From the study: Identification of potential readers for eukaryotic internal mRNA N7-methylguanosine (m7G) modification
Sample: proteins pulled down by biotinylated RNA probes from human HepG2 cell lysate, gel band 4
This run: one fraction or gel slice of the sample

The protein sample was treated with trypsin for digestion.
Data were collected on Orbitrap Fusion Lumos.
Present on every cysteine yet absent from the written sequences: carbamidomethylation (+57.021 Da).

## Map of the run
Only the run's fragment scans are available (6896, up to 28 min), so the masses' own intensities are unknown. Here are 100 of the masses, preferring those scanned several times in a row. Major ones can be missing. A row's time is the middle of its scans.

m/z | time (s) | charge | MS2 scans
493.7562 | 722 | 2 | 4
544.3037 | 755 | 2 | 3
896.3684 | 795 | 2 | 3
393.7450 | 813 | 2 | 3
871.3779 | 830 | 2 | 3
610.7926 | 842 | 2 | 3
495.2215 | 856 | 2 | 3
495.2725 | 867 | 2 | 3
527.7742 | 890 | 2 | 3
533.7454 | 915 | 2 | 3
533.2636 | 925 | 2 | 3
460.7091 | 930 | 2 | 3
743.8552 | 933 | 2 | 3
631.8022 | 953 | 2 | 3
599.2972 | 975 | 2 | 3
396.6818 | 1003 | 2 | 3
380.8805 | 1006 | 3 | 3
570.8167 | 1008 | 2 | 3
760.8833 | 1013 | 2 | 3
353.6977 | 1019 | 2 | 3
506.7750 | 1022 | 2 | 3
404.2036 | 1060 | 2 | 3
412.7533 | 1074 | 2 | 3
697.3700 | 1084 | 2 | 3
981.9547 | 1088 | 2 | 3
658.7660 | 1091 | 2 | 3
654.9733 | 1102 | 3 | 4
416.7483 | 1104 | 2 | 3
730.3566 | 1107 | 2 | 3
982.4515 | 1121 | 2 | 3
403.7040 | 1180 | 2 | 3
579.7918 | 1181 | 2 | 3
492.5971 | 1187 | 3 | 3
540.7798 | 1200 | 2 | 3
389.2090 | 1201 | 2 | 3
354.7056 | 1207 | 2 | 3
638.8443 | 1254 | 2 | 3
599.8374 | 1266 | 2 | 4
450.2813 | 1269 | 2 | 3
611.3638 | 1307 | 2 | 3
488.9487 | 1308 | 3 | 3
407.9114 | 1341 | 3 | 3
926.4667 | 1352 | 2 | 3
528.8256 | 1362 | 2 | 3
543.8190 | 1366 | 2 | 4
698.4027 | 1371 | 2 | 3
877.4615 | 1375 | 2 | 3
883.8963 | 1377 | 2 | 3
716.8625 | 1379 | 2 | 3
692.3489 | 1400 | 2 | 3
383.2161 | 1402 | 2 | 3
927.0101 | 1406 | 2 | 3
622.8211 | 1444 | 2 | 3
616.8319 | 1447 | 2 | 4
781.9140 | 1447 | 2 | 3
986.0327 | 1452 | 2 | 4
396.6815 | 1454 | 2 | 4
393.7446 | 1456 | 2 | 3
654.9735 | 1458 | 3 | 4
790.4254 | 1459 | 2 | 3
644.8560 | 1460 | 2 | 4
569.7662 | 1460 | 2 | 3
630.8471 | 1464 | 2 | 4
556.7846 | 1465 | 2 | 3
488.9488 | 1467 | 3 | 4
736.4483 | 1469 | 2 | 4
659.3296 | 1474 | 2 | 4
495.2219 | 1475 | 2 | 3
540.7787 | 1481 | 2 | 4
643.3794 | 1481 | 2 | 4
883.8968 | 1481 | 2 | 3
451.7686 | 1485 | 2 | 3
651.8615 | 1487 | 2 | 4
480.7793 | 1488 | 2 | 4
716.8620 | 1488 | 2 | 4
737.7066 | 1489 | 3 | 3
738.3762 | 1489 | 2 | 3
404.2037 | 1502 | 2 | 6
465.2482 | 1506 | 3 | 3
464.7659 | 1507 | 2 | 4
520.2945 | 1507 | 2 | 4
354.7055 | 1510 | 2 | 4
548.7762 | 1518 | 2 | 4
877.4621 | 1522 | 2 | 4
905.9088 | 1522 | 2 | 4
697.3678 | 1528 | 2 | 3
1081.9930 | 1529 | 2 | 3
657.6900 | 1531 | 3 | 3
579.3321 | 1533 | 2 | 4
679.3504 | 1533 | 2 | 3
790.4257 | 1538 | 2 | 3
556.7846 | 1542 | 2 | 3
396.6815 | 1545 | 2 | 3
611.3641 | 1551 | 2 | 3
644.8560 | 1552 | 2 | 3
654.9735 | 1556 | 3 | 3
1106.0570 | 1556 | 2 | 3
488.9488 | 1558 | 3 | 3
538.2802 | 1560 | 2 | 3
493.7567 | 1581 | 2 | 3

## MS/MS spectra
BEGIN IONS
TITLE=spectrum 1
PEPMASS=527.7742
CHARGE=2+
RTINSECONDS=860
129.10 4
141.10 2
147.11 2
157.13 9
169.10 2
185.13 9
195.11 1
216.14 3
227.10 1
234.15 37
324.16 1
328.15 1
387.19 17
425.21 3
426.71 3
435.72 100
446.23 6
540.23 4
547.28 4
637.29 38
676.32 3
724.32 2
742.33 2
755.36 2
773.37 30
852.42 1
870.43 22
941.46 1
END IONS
What it could be:
* IAPPETPDSK	firm, 99%
Protein: Insulin-like growth factor 2 mRNA-binding protein 1 (IGF2BP1, Q9NZI8)
Annotated peaks:
mz,ion
129.10,y1-H2O
141.10,internal-AP-CO
147.11,y1
157.13,a2
169.10,internal-AP
185.13,b2
195.11,internal-PP
216.14,y2-H2O
227.10,internal-PE
234.15,y2
324.16,internal-PPE
328.15,internal-PET
387.19,y7++
425.21,internal-PPET
426.71,y8-H2O++
435.72,y8++
446.23,y4
540.23,internal-PETPD
547.28,y5
637.29,internal-PPETPD
676.32,y6
755.36,y7-H2O
773.37,y7
852.42,y8-H2O
870.43,y8
941.46,y9

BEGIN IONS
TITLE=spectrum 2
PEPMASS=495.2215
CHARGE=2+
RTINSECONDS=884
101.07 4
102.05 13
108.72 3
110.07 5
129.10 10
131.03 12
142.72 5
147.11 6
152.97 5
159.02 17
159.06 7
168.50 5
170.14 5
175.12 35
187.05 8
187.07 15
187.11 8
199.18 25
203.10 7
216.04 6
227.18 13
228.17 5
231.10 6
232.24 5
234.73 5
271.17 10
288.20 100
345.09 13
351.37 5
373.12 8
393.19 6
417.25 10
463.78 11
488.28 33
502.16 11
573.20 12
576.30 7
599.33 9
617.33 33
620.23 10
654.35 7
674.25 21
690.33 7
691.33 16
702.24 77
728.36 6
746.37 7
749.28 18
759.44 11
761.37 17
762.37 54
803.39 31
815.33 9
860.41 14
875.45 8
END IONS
What it could be:
* [-17.0265]-QQM[+15.9949]DAELR	good, 95%
Protein: Voltage-dependent P/Q-type calcium channel subunit alpha-1A (CACNA1A, O00555)
Annotated peaks:
mz,ion
101.07,imm Q
102.05,imm E
175.12,y1
271.17,y2-NH3
288.20,y2
417.25,y3
488.28,y4
502.16,b4
573.20,b5
674.25,a6
702.24,b6
815.33,b7
860.41,y7-H2O

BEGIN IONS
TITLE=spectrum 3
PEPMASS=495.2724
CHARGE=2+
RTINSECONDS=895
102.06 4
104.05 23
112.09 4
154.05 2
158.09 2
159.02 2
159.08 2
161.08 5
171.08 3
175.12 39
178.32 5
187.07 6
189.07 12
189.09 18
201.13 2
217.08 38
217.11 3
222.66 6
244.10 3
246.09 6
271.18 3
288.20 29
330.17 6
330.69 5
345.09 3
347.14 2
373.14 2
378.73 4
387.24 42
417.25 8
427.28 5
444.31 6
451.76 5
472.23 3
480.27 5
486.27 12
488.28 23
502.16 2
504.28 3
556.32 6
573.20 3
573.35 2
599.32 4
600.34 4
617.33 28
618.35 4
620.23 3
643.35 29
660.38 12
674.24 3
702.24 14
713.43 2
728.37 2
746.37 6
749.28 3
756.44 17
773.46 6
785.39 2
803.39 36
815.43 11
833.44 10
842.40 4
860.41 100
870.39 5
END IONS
What it could be:
* SEISELRR	firm, 98%
Protein: Keratin, type I cytoskeletal 14 (KRT14, P02533) (or a close relative), a common contaminant
Annotated peaks:
mz,ion
102.06,imm E
112.09,imm R-NH3
158.09,y1-NH3
175.12,y1
189.09,a2
217.08,b2
330.17,b3
330.69,y5++
378.73,y6-NH3++
387.24,y6++
427.28,y3-NH3
444.31,y3
451.76,y7++
486.27,p-H2O++
556.32,y4-NH3
573.35,y4
643.35,y5-NH3
660.38,y5
756.44,y6-NH3
815.43,b7
Looks chimeric with: MGGEEAEIR/2 at m/z 496.23, with b2 189.07, b3 246.09, y2 288.20, y3 417.25, y4 488.28, y5 617.33, y6 746.37, y7 803.39, y8 860.41

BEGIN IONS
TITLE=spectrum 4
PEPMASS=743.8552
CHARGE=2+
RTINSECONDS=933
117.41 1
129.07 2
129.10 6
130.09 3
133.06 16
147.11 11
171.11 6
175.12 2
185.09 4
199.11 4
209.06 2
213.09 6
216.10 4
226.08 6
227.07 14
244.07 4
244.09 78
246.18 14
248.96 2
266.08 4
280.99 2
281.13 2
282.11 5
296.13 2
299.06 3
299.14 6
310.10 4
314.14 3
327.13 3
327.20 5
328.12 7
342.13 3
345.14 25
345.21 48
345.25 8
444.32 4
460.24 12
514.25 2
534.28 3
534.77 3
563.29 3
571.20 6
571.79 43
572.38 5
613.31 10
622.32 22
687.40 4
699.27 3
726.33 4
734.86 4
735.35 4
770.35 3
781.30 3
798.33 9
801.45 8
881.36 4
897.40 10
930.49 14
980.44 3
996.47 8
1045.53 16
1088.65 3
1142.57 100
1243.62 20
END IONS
What it could be:
* DQTPDENDQVVVK	firm, 99%
Protein: Insulin-like growth factor 2 mRNA-binding protein 3 (IGF2BP3, O00425)
Annotated peaks:
mz,ion
129.10,y1-H2O
130.09,y1-NH3
147.11,y1
171.11,internal-TP-CO
185.09,internal-PD-CO
199.11,internal-TP
213.09,internal-PD
216.10,a2
226.08,b2-H2O
227.07,b2-NH3
244.09,b2
246.18,y2
296.13,internal-TPD-H2O
314.14,internal-TPD
327.13,b3-H2O
327.20,internal-QVV
328.12,b3-NH3
342.13,internal-PDE
345.14,b3
345.25,y3
444.32,y4
571.20,internal-PDEND
571.79,y10++
572.38,y5
613.31,y11-H2O++
622.32,y11++
687.40,y6
734.86,p-H2O++
735.35,p-NH3++
801.45,y7
930.49,y8
1045.53,y9
1142.57,y10
1243.62,y11

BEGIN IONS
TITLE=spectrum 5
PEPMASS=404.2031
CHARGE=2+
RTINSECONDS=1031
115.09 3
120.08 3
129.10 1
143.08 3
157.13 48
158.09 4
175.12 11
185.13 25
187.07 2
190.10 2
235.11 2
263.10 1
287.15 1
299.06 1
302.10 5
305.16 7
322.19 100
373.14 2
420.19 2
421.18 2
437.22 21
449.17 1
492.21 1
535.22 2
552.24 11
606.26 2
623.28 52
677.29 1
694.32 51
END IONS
What it could be:
* LAADDFR	firm, 99%
Protein: Keratin, type I cytoskeletal 10 (KRT10, P13645) (or a close relative), a common contaminant
Annotated peaks:
mz,ion
115.09,internal-AA-CO
120.08,imm F
143.08,internal-AA
157.13,a2
158.09,y1-NH3
175.12,y1
185.13,b2
187.07,internal-AD
235.11,internal-DF-CO
263.10,internal-DF
302.10,internal-ADD
305.16,y2-NH3
322.19,y2
373.14,internal-AADD
420.19,y3-NH3
437.22,y3
449.17,internal-ADDF
535.22,y4-NH3
552.24,y4
606.26,y5-NH3
623.28,y5
677.29,y6-NH3
694.32,y6

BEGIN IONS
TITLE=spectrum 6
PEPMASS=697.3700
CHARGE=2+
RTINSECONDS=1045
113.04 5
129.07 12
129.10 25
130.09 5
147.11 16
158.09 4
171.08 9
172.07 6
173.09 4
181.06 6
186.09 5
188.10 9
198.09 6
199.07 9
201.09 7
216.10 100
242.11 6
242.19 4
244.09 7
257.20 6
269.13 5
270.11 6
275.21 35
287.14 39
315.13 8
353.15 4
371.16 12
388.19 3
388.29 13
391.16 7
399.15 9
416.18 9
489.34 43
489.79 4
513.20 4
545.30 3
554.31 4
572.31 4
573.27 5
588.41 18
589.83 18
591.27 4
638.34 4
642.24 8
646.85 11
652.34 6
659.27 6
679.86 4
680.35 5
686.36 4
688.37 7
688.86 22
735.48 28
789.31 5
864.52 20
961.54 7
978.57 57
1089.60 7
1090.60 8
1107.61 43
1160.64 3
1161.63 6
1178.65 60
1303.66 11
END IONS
What it could be:
* TNAENEFVTIKK	firm, 99%
Protein: Keratin, type II cytoskeletal 1 (KRT1, P04264) (or a close relative), a common contaminant
Annotated peaks:
mz,ion
129.10,y1-H2O
130.09,y1-NH3
147.11,y1
158.09,internal-NA-CO
173.09,internal-AE-CO
186.09,internal-NA
188.10,a2
198.09,b2-H2O
199.07,b2-NH3
201.09,internal-AE
216.10,b2
242.19,internal-IK
244.09,internal-EN
257.20,y2-H2O
269.13,b3-H2O
270.11,b3-NH3
275.21,y2
287.14,b3
315.13,internal-NAE
388.19,a4
388.29,y3
391.16,internal-NEF
399.15,b4-NH3
416.18,b4
489.34,y4
489.79,y8++
513.20,b5-NH3
545.30,y9-H2O++
554.31,y9++
588.41,y5
589.83,y10++
638.34,y11-NH3++
642.24,b6-NH3
646.85,y11++
659.27,b6
688.37,p-H2O++
688.86,p-NH3++
735.48,y6
789.31,b7-NH3
864.52,y7
961.54,y8-NH3
978.57,y8
1089.60,y9-H2O
1090.60,y9-H2O M+1
1107.61,y9
1160.64,y10-H2O
1161.63,y10-NH3
1178.65,y10

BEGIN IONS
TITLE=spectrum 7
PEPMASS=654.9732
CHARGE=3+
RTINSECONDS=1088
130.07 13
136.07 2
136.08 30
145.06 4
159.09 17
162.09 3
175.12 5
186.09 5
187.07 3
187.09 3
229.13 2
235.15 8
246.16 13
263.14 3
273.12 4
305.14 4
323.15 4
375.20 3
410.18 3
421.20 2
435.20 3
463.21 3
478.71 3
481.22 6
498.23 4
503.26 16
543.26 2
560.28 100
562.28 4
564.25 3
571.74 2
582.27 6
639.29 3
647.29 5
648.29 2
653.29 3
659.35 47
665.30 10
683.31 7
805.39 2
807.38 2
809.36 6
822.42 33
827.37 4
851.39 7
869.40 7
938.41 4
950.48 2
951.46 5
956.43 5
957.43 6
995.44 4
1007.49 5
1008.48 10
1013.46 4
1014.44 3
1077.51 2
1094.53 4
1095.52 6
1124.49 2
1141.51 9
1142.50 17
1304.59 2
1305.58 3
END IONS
What it could be:
* NAHSATTWSGQYVGGAEAR	firm, 99%
Protein: Streptavidin (P22629, Streptomyces avidinii), a common contaminant
Annotated peaks:
mz,ion
136.08,imm Y
145.06,internal-SG
159.09,imm W
175.12,y1
186.09,b2
229.13,y2-NH3
235.15,internal-YV-CO
246.16,y2
263.14,internal-YV
273.12,internal-SGQ
305.14,b3-H2O
323.15,b3
375.20,y3
410.18,b4
435.20,b8++
463.21,b5-H2O
478.71,b9++
481.22,b5
498.23,b10-H2O++
503.26,y5
543.26,y6-NH3
560.28,y6
564.25,b6-H2O
582.27,b6
659.35,y7
665.30,b7-H2O
683.31,b7
805.39,y8-NH3
822.42,y8
851.39,b8-H2O
869.40,b8
938.41,b9-H2O
950.48,y9
956.43,b9
995.44,b10-H2O
1007.49,y10
1013.46,b10
1094.53,y11
1141.51,b11

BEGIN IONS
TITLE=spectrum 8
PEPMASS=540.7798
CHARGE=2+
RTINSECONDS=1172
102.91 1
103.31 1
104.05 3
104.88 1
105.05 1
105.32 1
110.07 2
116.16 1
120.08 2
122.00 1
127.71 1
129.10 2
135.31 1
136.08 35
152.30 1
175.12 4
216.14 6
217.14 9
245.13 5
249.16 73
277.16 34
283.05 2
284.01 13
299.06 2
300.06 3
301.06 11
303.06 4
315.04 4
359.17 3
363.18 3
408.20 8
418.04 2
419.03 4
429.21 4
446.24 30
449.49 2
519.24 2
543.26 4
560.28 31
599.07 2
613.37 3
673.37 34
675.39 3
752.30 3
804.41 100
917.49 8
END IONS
What it could be:
* YIMLNPSSR	firm, 99%
Protein: DNA topoisomerase 1 (TOP1, P11387)
Annotated peaks:
mz,ion
104.05,imm M
136.08,imm Y
175.12,y1
217.14,internal-IM-CO
245.13,internal-IM
249.16,a2
277.16,b2
359.17,internal-MLN
408.20,b3
429.21,y4-NH3
446.24,y4
543.26,y5-NH3
560.28,y5
673.37,y6
804.41,y7
917.49,y8

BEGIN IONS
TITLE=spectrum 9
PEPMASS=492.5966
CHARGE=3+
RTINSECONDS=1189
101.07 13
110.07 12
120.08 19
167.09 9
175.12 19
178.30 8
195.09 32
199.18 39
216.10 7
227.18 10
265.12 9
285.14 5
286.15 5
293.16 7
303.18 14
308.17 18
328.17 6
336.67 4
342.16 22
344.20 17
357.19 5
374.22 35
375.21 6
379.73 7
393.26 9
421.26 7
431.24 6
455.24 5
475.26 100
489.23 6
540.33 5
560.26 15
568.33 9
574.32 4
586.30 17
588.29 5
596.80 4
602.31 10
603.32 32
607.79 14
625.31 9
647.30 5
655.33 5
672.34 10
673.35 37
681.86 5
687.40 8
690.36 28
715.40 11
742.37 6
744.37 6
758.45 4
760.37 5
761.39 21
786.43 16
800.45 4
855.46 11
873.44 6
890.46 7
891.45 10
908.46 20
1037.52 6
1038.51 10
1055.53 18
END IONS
What it could be:
* IIGHFFASQTAQR	firm, 99%
Protein: Insulin-like growth factor 2 mRNA-binding protein 2 (IGF2BP2, Q9Y6M1)
Annotated peaks:
mz,ion
101.07,imm Q
110.07,imm H
120.08,imm F
167.09,internal-GH-CO
175.12,y1
195.09,internal-GH
199.18,a2
216.10,internal-SQ
227.18,b2
285.14,internal-HF
286.15,y2-NH3
293.16,y5-H2O++
303.18,y2
308.17,internal-IGH
336.67,y6-H2O++
342.16,internal-GHF
357.19,y3-NH3
374.22,y3
393.26,a4
421.26,b4
455.24,internal-IGHF
475.26,y4
489.23,internal-GHFF
540.33,a5
568.33,b5
586.30,y5-NH3
588.29,y10-NH3++
596.80,y10++
603.32,y5
625.31,y11++
672.34,y6-H2O
673.35,y12-NH3++
681.86,y12++
687.40,a6
690.36,y6
715.40,b6
744.37,y7-NH3
761.39,y7
786.43,b7
855.46,b8-H2O
890.46,y8-H2O
891.45,y8-NH3
908.46,y8
1037.52,y9-H2O
1038.51,y9-NH3
1055.53,y9

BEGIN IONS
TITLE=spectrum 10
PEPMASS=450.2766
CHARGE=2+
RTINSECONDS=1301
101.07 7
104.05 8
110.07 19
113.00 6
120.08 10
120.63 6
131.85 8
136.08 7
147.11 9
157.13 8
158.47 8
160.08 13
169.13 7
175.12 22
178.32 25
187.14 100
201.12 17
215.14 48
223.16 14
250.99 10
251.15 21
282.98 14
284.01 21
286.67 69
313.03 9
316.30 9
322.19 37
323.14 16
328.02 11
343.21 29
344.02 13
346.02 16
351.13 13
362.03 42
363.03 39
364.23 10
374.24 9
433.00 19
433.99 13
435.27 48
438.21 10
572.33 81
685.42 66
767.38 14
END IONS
What it could be:
* TLIHLFR	firm, 98%
Protein: Protein SDA1 homolog (SDAD1, Q9NVU7)
Annotated peaks:
mz,ion
110.07,imm H
120.08,imm F
175.12,y1
187.14,a2
215.14,b2
223.16,internal-IH-CO
251.15,internal-IH
286.67,y4++
322.19,y2
343.21,y5++
364.23,internal-LIH
435.27,y3
572.33,y4
685.42,y5

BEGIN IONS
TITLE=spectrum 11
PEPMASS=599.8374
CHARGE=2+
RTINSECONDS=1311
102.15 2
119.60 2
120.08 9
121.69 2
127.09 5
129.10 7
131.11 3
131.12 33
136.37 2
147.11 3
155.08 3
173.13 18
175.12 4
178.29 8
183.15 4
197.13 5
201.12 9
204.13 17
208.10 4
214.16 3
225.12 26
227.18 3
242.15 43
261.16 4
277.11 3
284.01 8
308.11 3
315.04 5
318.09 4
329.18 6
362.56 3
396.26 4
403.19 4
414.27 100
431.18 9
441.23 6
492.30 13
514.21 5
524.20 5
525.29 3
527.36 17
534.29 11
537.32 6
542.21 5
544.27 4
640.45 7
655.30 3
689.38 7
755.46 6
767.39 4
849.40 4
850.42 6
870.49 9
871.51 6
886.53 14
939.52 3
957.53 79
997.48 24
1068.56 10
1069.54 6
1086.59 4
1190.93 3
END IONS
What it could be:
* LQSDDILPLGK	firm, 99%
Protein: ATP-dependent RNA helicase DHX30 (DHX30, Q7L2E3)
Annotated peaks:
mz,ion
129.10,y1-H2O
147.11,y1
204.13,y2
214.16,a2
225.12,b2-NH3
227.18,internal-IL
242.15,b2
318.09,internal-SDD
329.18,b3
396.26,y4-H2O
414.27,y4
431.18,internal-SDDI
527.36,y5
534.29,y10-H2O++
542.21,b5-NH3
640.45,y6
655.30,b6-NH3
755.46,y7
767.39,b7-H2O
870.49,y8
939.52,y9-H2O
957.53,y9
1068.56,y10-NH3

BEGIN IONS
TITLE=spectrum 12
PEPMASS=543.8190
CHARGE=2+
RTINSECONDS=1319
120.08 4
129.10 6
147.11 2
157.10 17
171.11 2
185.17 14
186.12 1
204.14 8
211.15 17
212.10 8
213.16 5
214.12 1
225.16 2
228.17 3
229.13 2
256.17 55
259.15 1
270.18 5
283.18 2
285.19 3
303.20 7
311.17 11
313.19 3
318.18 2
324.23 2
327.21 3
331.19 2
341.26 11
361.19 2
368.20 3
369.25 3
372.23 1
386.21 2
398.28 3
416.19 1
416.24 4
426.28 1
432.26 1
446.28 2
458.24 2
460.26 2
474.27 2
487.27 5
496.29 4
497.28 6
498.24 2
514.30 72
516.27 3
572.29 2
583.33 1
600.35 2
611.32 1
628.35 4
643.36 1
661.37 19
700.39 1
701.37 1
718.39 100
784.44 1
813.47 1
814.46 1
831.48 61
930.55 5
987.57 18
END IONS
What it could be:
* VGVIGFPNVGK	firm, 99%
Protein: Guanine nucleotide-binding protein-like 3 (GNL3, Q9BVP2)
Annotated peaks:
mz,ion
120.08,imm F
129.10,a2
147.11,y1
157.10,b2
171.11,internal-IG
185.17,internal-VI-CO
186.12,y2-H2O
204.14,y2
212.10,internal-PN
213.16,internal-VI
214.12,internal-NV
228.17,a3
256.17,b3
270.18,internal-GVI
285.19,y3-H2O
303.20,y3
311.17,internal-PNV
318.18,internal-IGF
327.21,internal-GVIG
331.19,y6++
341.26,a4
368.20,internal-PNVG
369.25,b4
398.28,a5
416.19,internal-GFPN
416.24,y8++
426.28,b5
458.24,internal-FPNV
497.28,y5-NH3
514.30,y5
661.37,y6
718.39,y7
784.44,b8
814.46,y8-NH3
831.48,y8
930.55,y9
987.57,y10

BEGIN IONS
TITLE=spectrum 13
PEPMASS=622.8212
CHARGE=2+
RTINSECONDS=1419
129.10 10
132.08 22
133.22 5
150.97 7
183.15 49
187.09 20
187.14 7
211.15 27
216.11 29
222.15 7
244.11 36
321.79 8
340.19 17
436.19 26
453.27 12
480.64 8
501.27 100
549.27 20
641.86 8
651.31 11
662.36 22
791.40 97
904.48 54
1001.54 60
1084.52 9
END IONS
What it could be:
* GWPLELICEK	tentative, 50%
* GWPLELLCEK	tentative, 50%
Mass alone cannot separate the I and L versions.
Protein: Interleukin enhancer-binding factor 3 (ILF3, Q12906) (or a close relative)
Annotated peaks for the first candidate:
mz,ion
129.10,y1-H2O
183.15,internal-PL-CO
211.15,internal-PL
216.11,a2
244.11,b2
340.19,internal-PLE
436.19,y3
453.27,internal-PLEL
501.27,y8++
549.27,y4
662.36,y5
791.40,y6
904.48,y7
1001.54,y8

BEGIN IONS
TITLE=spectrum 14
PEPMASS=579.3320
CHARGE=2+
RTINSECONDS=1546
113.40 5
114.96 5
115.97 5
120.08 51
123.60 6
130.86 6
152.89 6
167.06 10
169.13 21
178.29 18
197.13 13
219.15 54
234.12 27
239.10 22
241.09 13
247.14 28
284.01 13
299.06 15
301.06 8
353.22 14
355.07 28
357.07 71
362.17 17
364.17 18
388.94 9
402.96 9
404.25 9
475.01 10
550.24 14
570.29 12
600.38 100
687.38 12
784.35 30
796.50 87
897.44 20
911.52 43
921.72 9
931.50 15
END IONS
What it could be:
* VFDPVPVGVTK	good, 90%
Protein: ATP-dependent RNA helicase A (DHX9, Q08211)
Annotated peaks:
mz,ion
120.08,imm F
169.13,internal-PV-CO
197.13,internal-PV
219.15,a2
247.14,b2
353.22,internal-VPVG
362.17,b3
404.25,y4
600.38,y6
796.50,y8
911.52,y9

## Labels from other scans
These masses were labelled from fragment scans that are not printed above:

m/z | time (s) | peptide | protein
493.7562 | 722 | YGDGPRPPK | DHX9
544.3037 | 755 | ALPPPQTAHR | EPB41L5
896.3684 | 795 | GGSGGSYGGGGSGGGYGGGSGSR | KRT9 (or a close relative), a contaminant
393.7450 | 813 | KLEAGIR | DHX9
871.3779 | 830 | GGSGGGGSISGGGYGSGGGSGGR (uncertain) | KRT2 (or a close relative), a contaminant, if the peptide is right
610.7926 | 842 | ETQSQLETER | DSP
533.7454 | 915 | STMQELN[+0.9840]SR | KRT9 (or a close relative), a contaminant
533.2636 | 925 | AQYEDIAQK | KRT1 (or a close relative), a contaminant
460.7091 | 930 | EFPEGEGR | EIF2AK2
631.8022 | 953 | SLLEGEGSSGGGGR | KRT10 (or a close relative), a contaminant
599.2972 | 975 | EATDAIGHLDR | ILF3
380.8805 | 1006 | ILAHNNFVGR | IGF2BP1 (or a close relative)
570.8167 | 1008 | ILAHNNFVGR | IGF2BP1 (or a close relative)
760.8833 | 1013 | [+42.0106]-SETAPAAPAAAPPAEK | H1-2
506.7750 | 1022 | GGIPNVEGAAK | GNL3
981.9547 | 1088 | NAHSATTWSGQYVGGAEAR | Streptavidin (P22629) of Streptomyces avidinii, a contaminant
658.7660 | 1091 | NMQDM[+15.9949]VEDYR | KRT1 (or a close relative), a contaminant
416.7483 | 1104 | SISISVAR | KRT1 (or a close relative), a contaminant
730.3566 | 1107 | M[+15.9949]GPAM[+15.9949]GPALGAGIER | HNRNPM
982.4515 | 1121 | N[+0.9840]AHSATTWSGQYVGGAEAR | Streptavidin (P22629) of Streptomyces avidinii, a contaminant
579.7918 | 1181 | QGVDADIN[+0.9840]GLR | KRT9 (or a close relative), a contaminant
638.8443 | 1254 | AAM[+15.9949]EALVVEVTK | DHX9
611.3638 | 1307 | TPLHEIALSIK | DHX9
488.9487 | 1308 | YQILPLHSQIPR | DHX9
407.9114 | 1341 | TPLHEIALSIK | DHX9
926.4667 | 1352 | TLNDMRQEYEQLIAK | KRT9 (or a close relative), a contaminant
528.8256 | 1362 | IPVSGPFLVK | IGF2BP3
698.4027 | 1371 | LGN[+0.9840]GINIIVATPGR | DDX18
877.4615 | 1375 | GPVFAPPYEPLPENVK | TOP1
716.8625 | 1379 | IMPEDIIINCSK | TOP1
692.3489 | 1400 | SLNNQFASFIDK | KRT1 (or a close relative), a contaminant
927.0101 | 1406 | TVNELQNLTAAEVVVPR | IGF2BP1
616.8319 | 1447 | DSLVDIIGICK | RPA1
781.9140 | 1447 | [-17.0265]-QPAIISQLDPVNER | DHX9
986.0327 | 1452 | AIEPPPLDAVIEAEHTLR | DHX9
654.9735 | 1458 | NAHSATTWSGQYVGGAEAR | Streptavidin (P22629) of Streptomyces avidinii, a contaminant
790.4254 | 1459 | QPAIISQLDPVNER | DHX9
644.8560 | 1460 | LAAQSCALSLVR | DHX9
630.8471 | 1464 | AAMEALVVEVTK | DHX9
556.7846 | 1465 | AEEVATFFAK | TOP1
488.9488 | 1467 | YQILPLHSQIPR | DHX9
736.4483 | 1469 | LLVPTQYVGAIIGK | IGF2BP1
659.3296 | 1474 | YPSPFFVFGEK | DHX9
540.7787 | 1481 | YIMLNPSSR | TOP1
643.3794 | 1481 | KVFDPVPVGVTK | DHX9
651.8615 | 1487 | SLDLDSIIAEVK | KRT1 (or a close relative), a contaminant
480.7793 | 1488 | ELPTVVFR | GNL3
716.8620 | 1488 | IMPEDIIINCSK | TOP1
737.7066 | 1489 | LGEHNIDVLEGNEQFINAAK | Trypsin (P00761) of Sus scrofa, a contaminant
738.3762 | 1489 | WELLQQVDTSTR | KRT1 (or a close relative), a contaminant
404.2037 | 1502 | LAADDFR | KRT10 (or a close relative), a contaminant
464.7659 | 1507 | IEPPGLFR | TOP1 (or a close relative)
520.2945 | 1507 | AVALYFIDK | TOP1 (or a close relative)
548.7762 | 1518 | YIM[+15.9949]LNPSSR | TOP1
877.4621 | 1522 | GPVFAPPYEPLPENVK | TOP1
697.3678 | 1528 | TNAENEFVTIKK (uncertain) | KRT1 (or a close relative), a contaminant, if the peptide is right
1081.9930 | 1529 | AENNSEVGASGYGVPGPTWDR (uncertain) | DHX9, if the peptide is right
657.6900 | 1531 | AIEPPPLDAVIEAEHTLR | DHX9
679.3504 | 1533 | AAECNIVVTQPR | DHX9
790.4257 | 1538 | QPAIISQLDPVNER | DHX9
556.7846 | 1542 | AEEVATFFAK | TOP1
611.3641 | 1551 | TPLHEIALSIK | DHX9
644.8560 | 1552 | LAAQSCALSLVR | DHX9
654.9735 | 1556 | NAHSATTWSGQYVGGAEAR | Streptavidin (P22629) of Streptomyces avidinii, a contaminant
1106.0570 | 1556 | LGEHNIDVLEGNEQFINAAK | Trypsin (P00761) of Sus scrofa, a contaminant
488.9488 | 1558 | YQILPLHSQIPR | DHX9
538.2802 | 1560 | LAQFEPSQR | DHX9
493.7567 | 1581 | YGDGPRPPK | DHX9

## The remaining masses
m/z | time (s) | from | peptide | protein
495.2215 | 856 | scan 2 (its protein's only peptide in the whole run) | [-17.0265]-QQM[+15.9949]DAELR | CACNA1A (rests on one peptide)
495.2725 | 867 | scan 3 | SEISELRR | KRT14 (or a close relative), a contaminant
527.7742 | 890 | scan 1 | IAPPETPDSK | IGF2BP1
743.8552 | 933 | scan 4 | DQTPDENDQVVVK | IGF2BP3
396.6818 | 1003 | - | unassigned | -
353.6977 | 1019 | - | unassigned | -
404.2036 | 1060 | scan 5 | LAADDFR | KRT10 (or a close relative), a contaminant
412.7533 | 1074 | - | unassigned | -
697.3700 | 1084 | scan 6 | TNAENEFVTIKK | KRT1 (or a close relative), a contaminant
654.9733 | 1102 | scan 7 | NAHSATTWSGQYVGGAEAR | Streptavidin (P22629) of Streptomyces avidinii, a contaminant
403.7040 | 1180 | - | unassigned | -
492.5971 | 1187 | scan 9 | IIGHFFASQTAQR | IGF2BP2
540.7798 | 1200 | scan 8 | YIMLNPSSR | TOP1
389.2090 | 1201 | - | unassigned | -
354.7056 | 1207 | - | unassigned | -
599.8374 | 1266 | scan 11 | LQSDDILPLGK | DHX30
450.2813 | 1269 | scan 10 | TLIHLFR | SDAD1
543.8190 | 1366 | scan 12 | VGVIGFPNVGK | GNL3
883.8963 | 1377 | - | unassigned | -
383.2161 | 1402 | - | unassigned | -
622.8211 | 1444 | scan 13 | GWPLELICEK (I or L uncertain) | ILF3 (or a close relative)
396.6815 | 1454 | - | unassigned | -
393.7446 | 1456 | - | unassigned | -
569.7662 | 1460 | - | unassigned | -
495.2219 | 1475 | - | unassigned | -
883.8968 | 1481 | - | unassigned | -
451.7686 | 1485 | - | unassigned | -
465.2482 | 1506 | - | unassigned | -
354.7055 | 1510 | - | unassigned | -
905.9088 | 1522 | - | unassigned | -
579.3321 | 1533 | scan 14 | VFDPVPVGVTK | DHX9
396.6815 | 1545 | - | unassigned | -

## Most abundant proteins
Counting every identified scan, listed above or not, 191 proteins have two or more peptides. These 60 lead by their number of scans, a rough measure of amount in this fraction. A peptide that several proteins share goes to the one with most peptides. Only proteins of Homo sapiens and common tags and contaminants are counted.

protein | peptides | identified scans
ATP-dependent RNA helicase A (DHX9, Q08211) | 74 | 329
Insulin-like growth factor 2 mRNA-binding protein 1 (IGF2BP1, Q9NZI8) | 51 | 146
DNA topoisomerase 1 (TOP1, P11387) | 49 | 143
Keratin, type II cytoskeletal 1 (KRT1, P04264), a common contaminant | 41 | 122
Guanine nucleotide-binding protein-like 3 (GNL3, Q9BVP2) | 48 | 103
Interleukin enhancer-binding factor 3 (ILF3, Q12906) | 37 | 85
Trypsin (P00761, Sus scrofa), a common contaminant | 12 | 83
Heterogeneous nuclear ribonucleoprotein M (HNRNPM, P52272) | 40 | 80
Replication protein A 70 kDa DNA-binding subunit (RPA1, P27694) | 38 | 77
ATP-dependent RNA helicase DHX15 (DHX15, O43143) | 41 | 69
Lysine-rich nucleolar protein 1 (KNOP1, Q1ED39) | 33 | 62
ATP-dependent RNA helicase DDX18 (DDX18, Q9NVP1) | 26 | 62
Double-stranded RNA-binding protein Staufen homolog 1 (STAU1, O95793) | 34 | 60
Interferon-induced, double-stranded RNA-activated protein kinase (EIF2AK2, P19525) | 30 | 60
Cleavage and polyadenylation specificity factor subunit 3 (CPSF3, Q9UKF6) | 30 | 58
Keratin, type I cytoskeletal 10 (KRT10, P13645), a common contaminant | 31 | 57
Heterogeneous nuclear ribonucleoprotein U-like protein 1 (HNRNPUL1, Q9BUJ2) | 29 | 57
Keratin, type I cytoskeletal 9 (KRT9, P35527), a common contaminant | 23 | 56
60 kDa heat shock protein, mitochondrial (HSPD1, P10809) | 34 | 55
Double-stranded RNA-specific adenosine deaminase (ADAR, P55265) | 39 | 54
Cell growth-regulating nucleolar protein (LYAR, Q9NX58) | 30 | 53
Insulin-like growth factor 2 mRNA-binding protein 3 (IGF2BP3, O00425) | 30 | 53
Nucleolar protein 56 (NOP56, O00567) | 33 | 49
Endoplasmic reticulum chaperone BiP (HSPA5, P11021) | 31 | 49
Spermatid perinuclear RNA-binding protein (STRBP, Q96SI9) | 30 | 49
Keratin, type II cytoskeletal 2 epidermal (KRT2, P35908), a common contaminant | 30 | 49
Double-stranded RNA-binding protein Staufen homolog 2 (STAU2, Q9NUL3) | 28 | 48
Insulin-like growth factor 2 mRNA-binding protein 2 (IGF2BP2, Q9Y6M1) | 27 | 45
Heat shock cognate 71 kDa protein (HSPA8, P11142) | 25 | 43
Histone H1.4 (H1-4, P10412) | 20 | 43
Streptavidin (P22629, Streptomyces avidinii), a common contaminant | 7 | 43
TATA box-binding protein-associated factor RNA polymerase I subunit B (TAF1B, Q53T94) | 26 | 40
Propionyl-CoA carboxylase alpha chain, mitochondrial (PCCA, P05165) | 31 | 39
Protein disulfide-isomerase (P4HB, P07237) | 27 | 39
ATP-dependent RNA helicase DHX30 (DHX30, Q7L2E3) | 34 | 38
Trifunctional enzyme subunit alpha, mitochondrial (HADHA, P40939) | 29 | 38
NF-kappa-B-repressing factor (NKRF, O15226) | 28 | 38
Ribosomal RNA processing protein 1 homolog B (RRP1B, Q14684) | 29 | 37
Methylcrotonoyl-CoA carboxylase subunit alpha, mitochondrial (MCCC1, Q96RQ3) | 19 | 37
Pyruvate carboxylase, mitochondrial (PC, P11498) | 29 | 36
Stress-70 protein, mitochondrial (HSPA9, P38646) | 27 | 36
H/ACA ribonucleoprotein complex subunit DKC1 (DKC1, O60832) | 24 | 36
Methylcrotonoyl-CoA carboxylase beta chain, mitochondrial (MCCC2, Q9HCC0) | 21 | 36
Prolyl 4-hydroxylase subunit alpha-1 (P4HA1, P13674) | 22 | 35
X-ray repair cross-complementing protein 6 (XRCC6, P12956) | 21 | 34
Band 4.1-like protein 5 (EPB41L5, Q9HCM4) | 25 | 33
X-ray repair cross-complementing protein 5 (XRCC5, P13010) | 23 | 31
Probable ATP-dependent RNA helicase DDX41 (DDX41, Q9UJV9) | 26 | 28
Keratin, type II cytoskeletal 5 (KRT5, P13647), a common contaminant | 21 | 28
Pescadillo homolog (PES1, O00541) | 20 | 27
Polyadenylate-binding protein 1 (PABPC1, P11940) | 18 | 27
Double-stranded RNA-specific editase 1 (ADARB1, P78563) | 17 | 27
Lupus La protein (SSB, P05455) | 16 | 27
Nucleolar transcription factor 1 (UBTF, P17480) | 21 | 26
RING finger protein 214 (RNF214, Q8ND24) | 20 | 26
Heterogeneous nuclear ribonucleoprotein R (HNRNPR, O43390) | 19 | 26
GTP-binding protein 4 (GTPBP4, Q9BZE4) | 20 | 25
Pre-mRNA 3'-end-processing factor FIP1 (FIP1L1, Q6UN15) | 14 | 24
TATA box-binding protein-associated factor RNA polymerase I subunit C (TAF1C, Q15572) | 20 | 23
Nucleolar protein 58 (NOP58, Q9Y2X3) | 16 | 22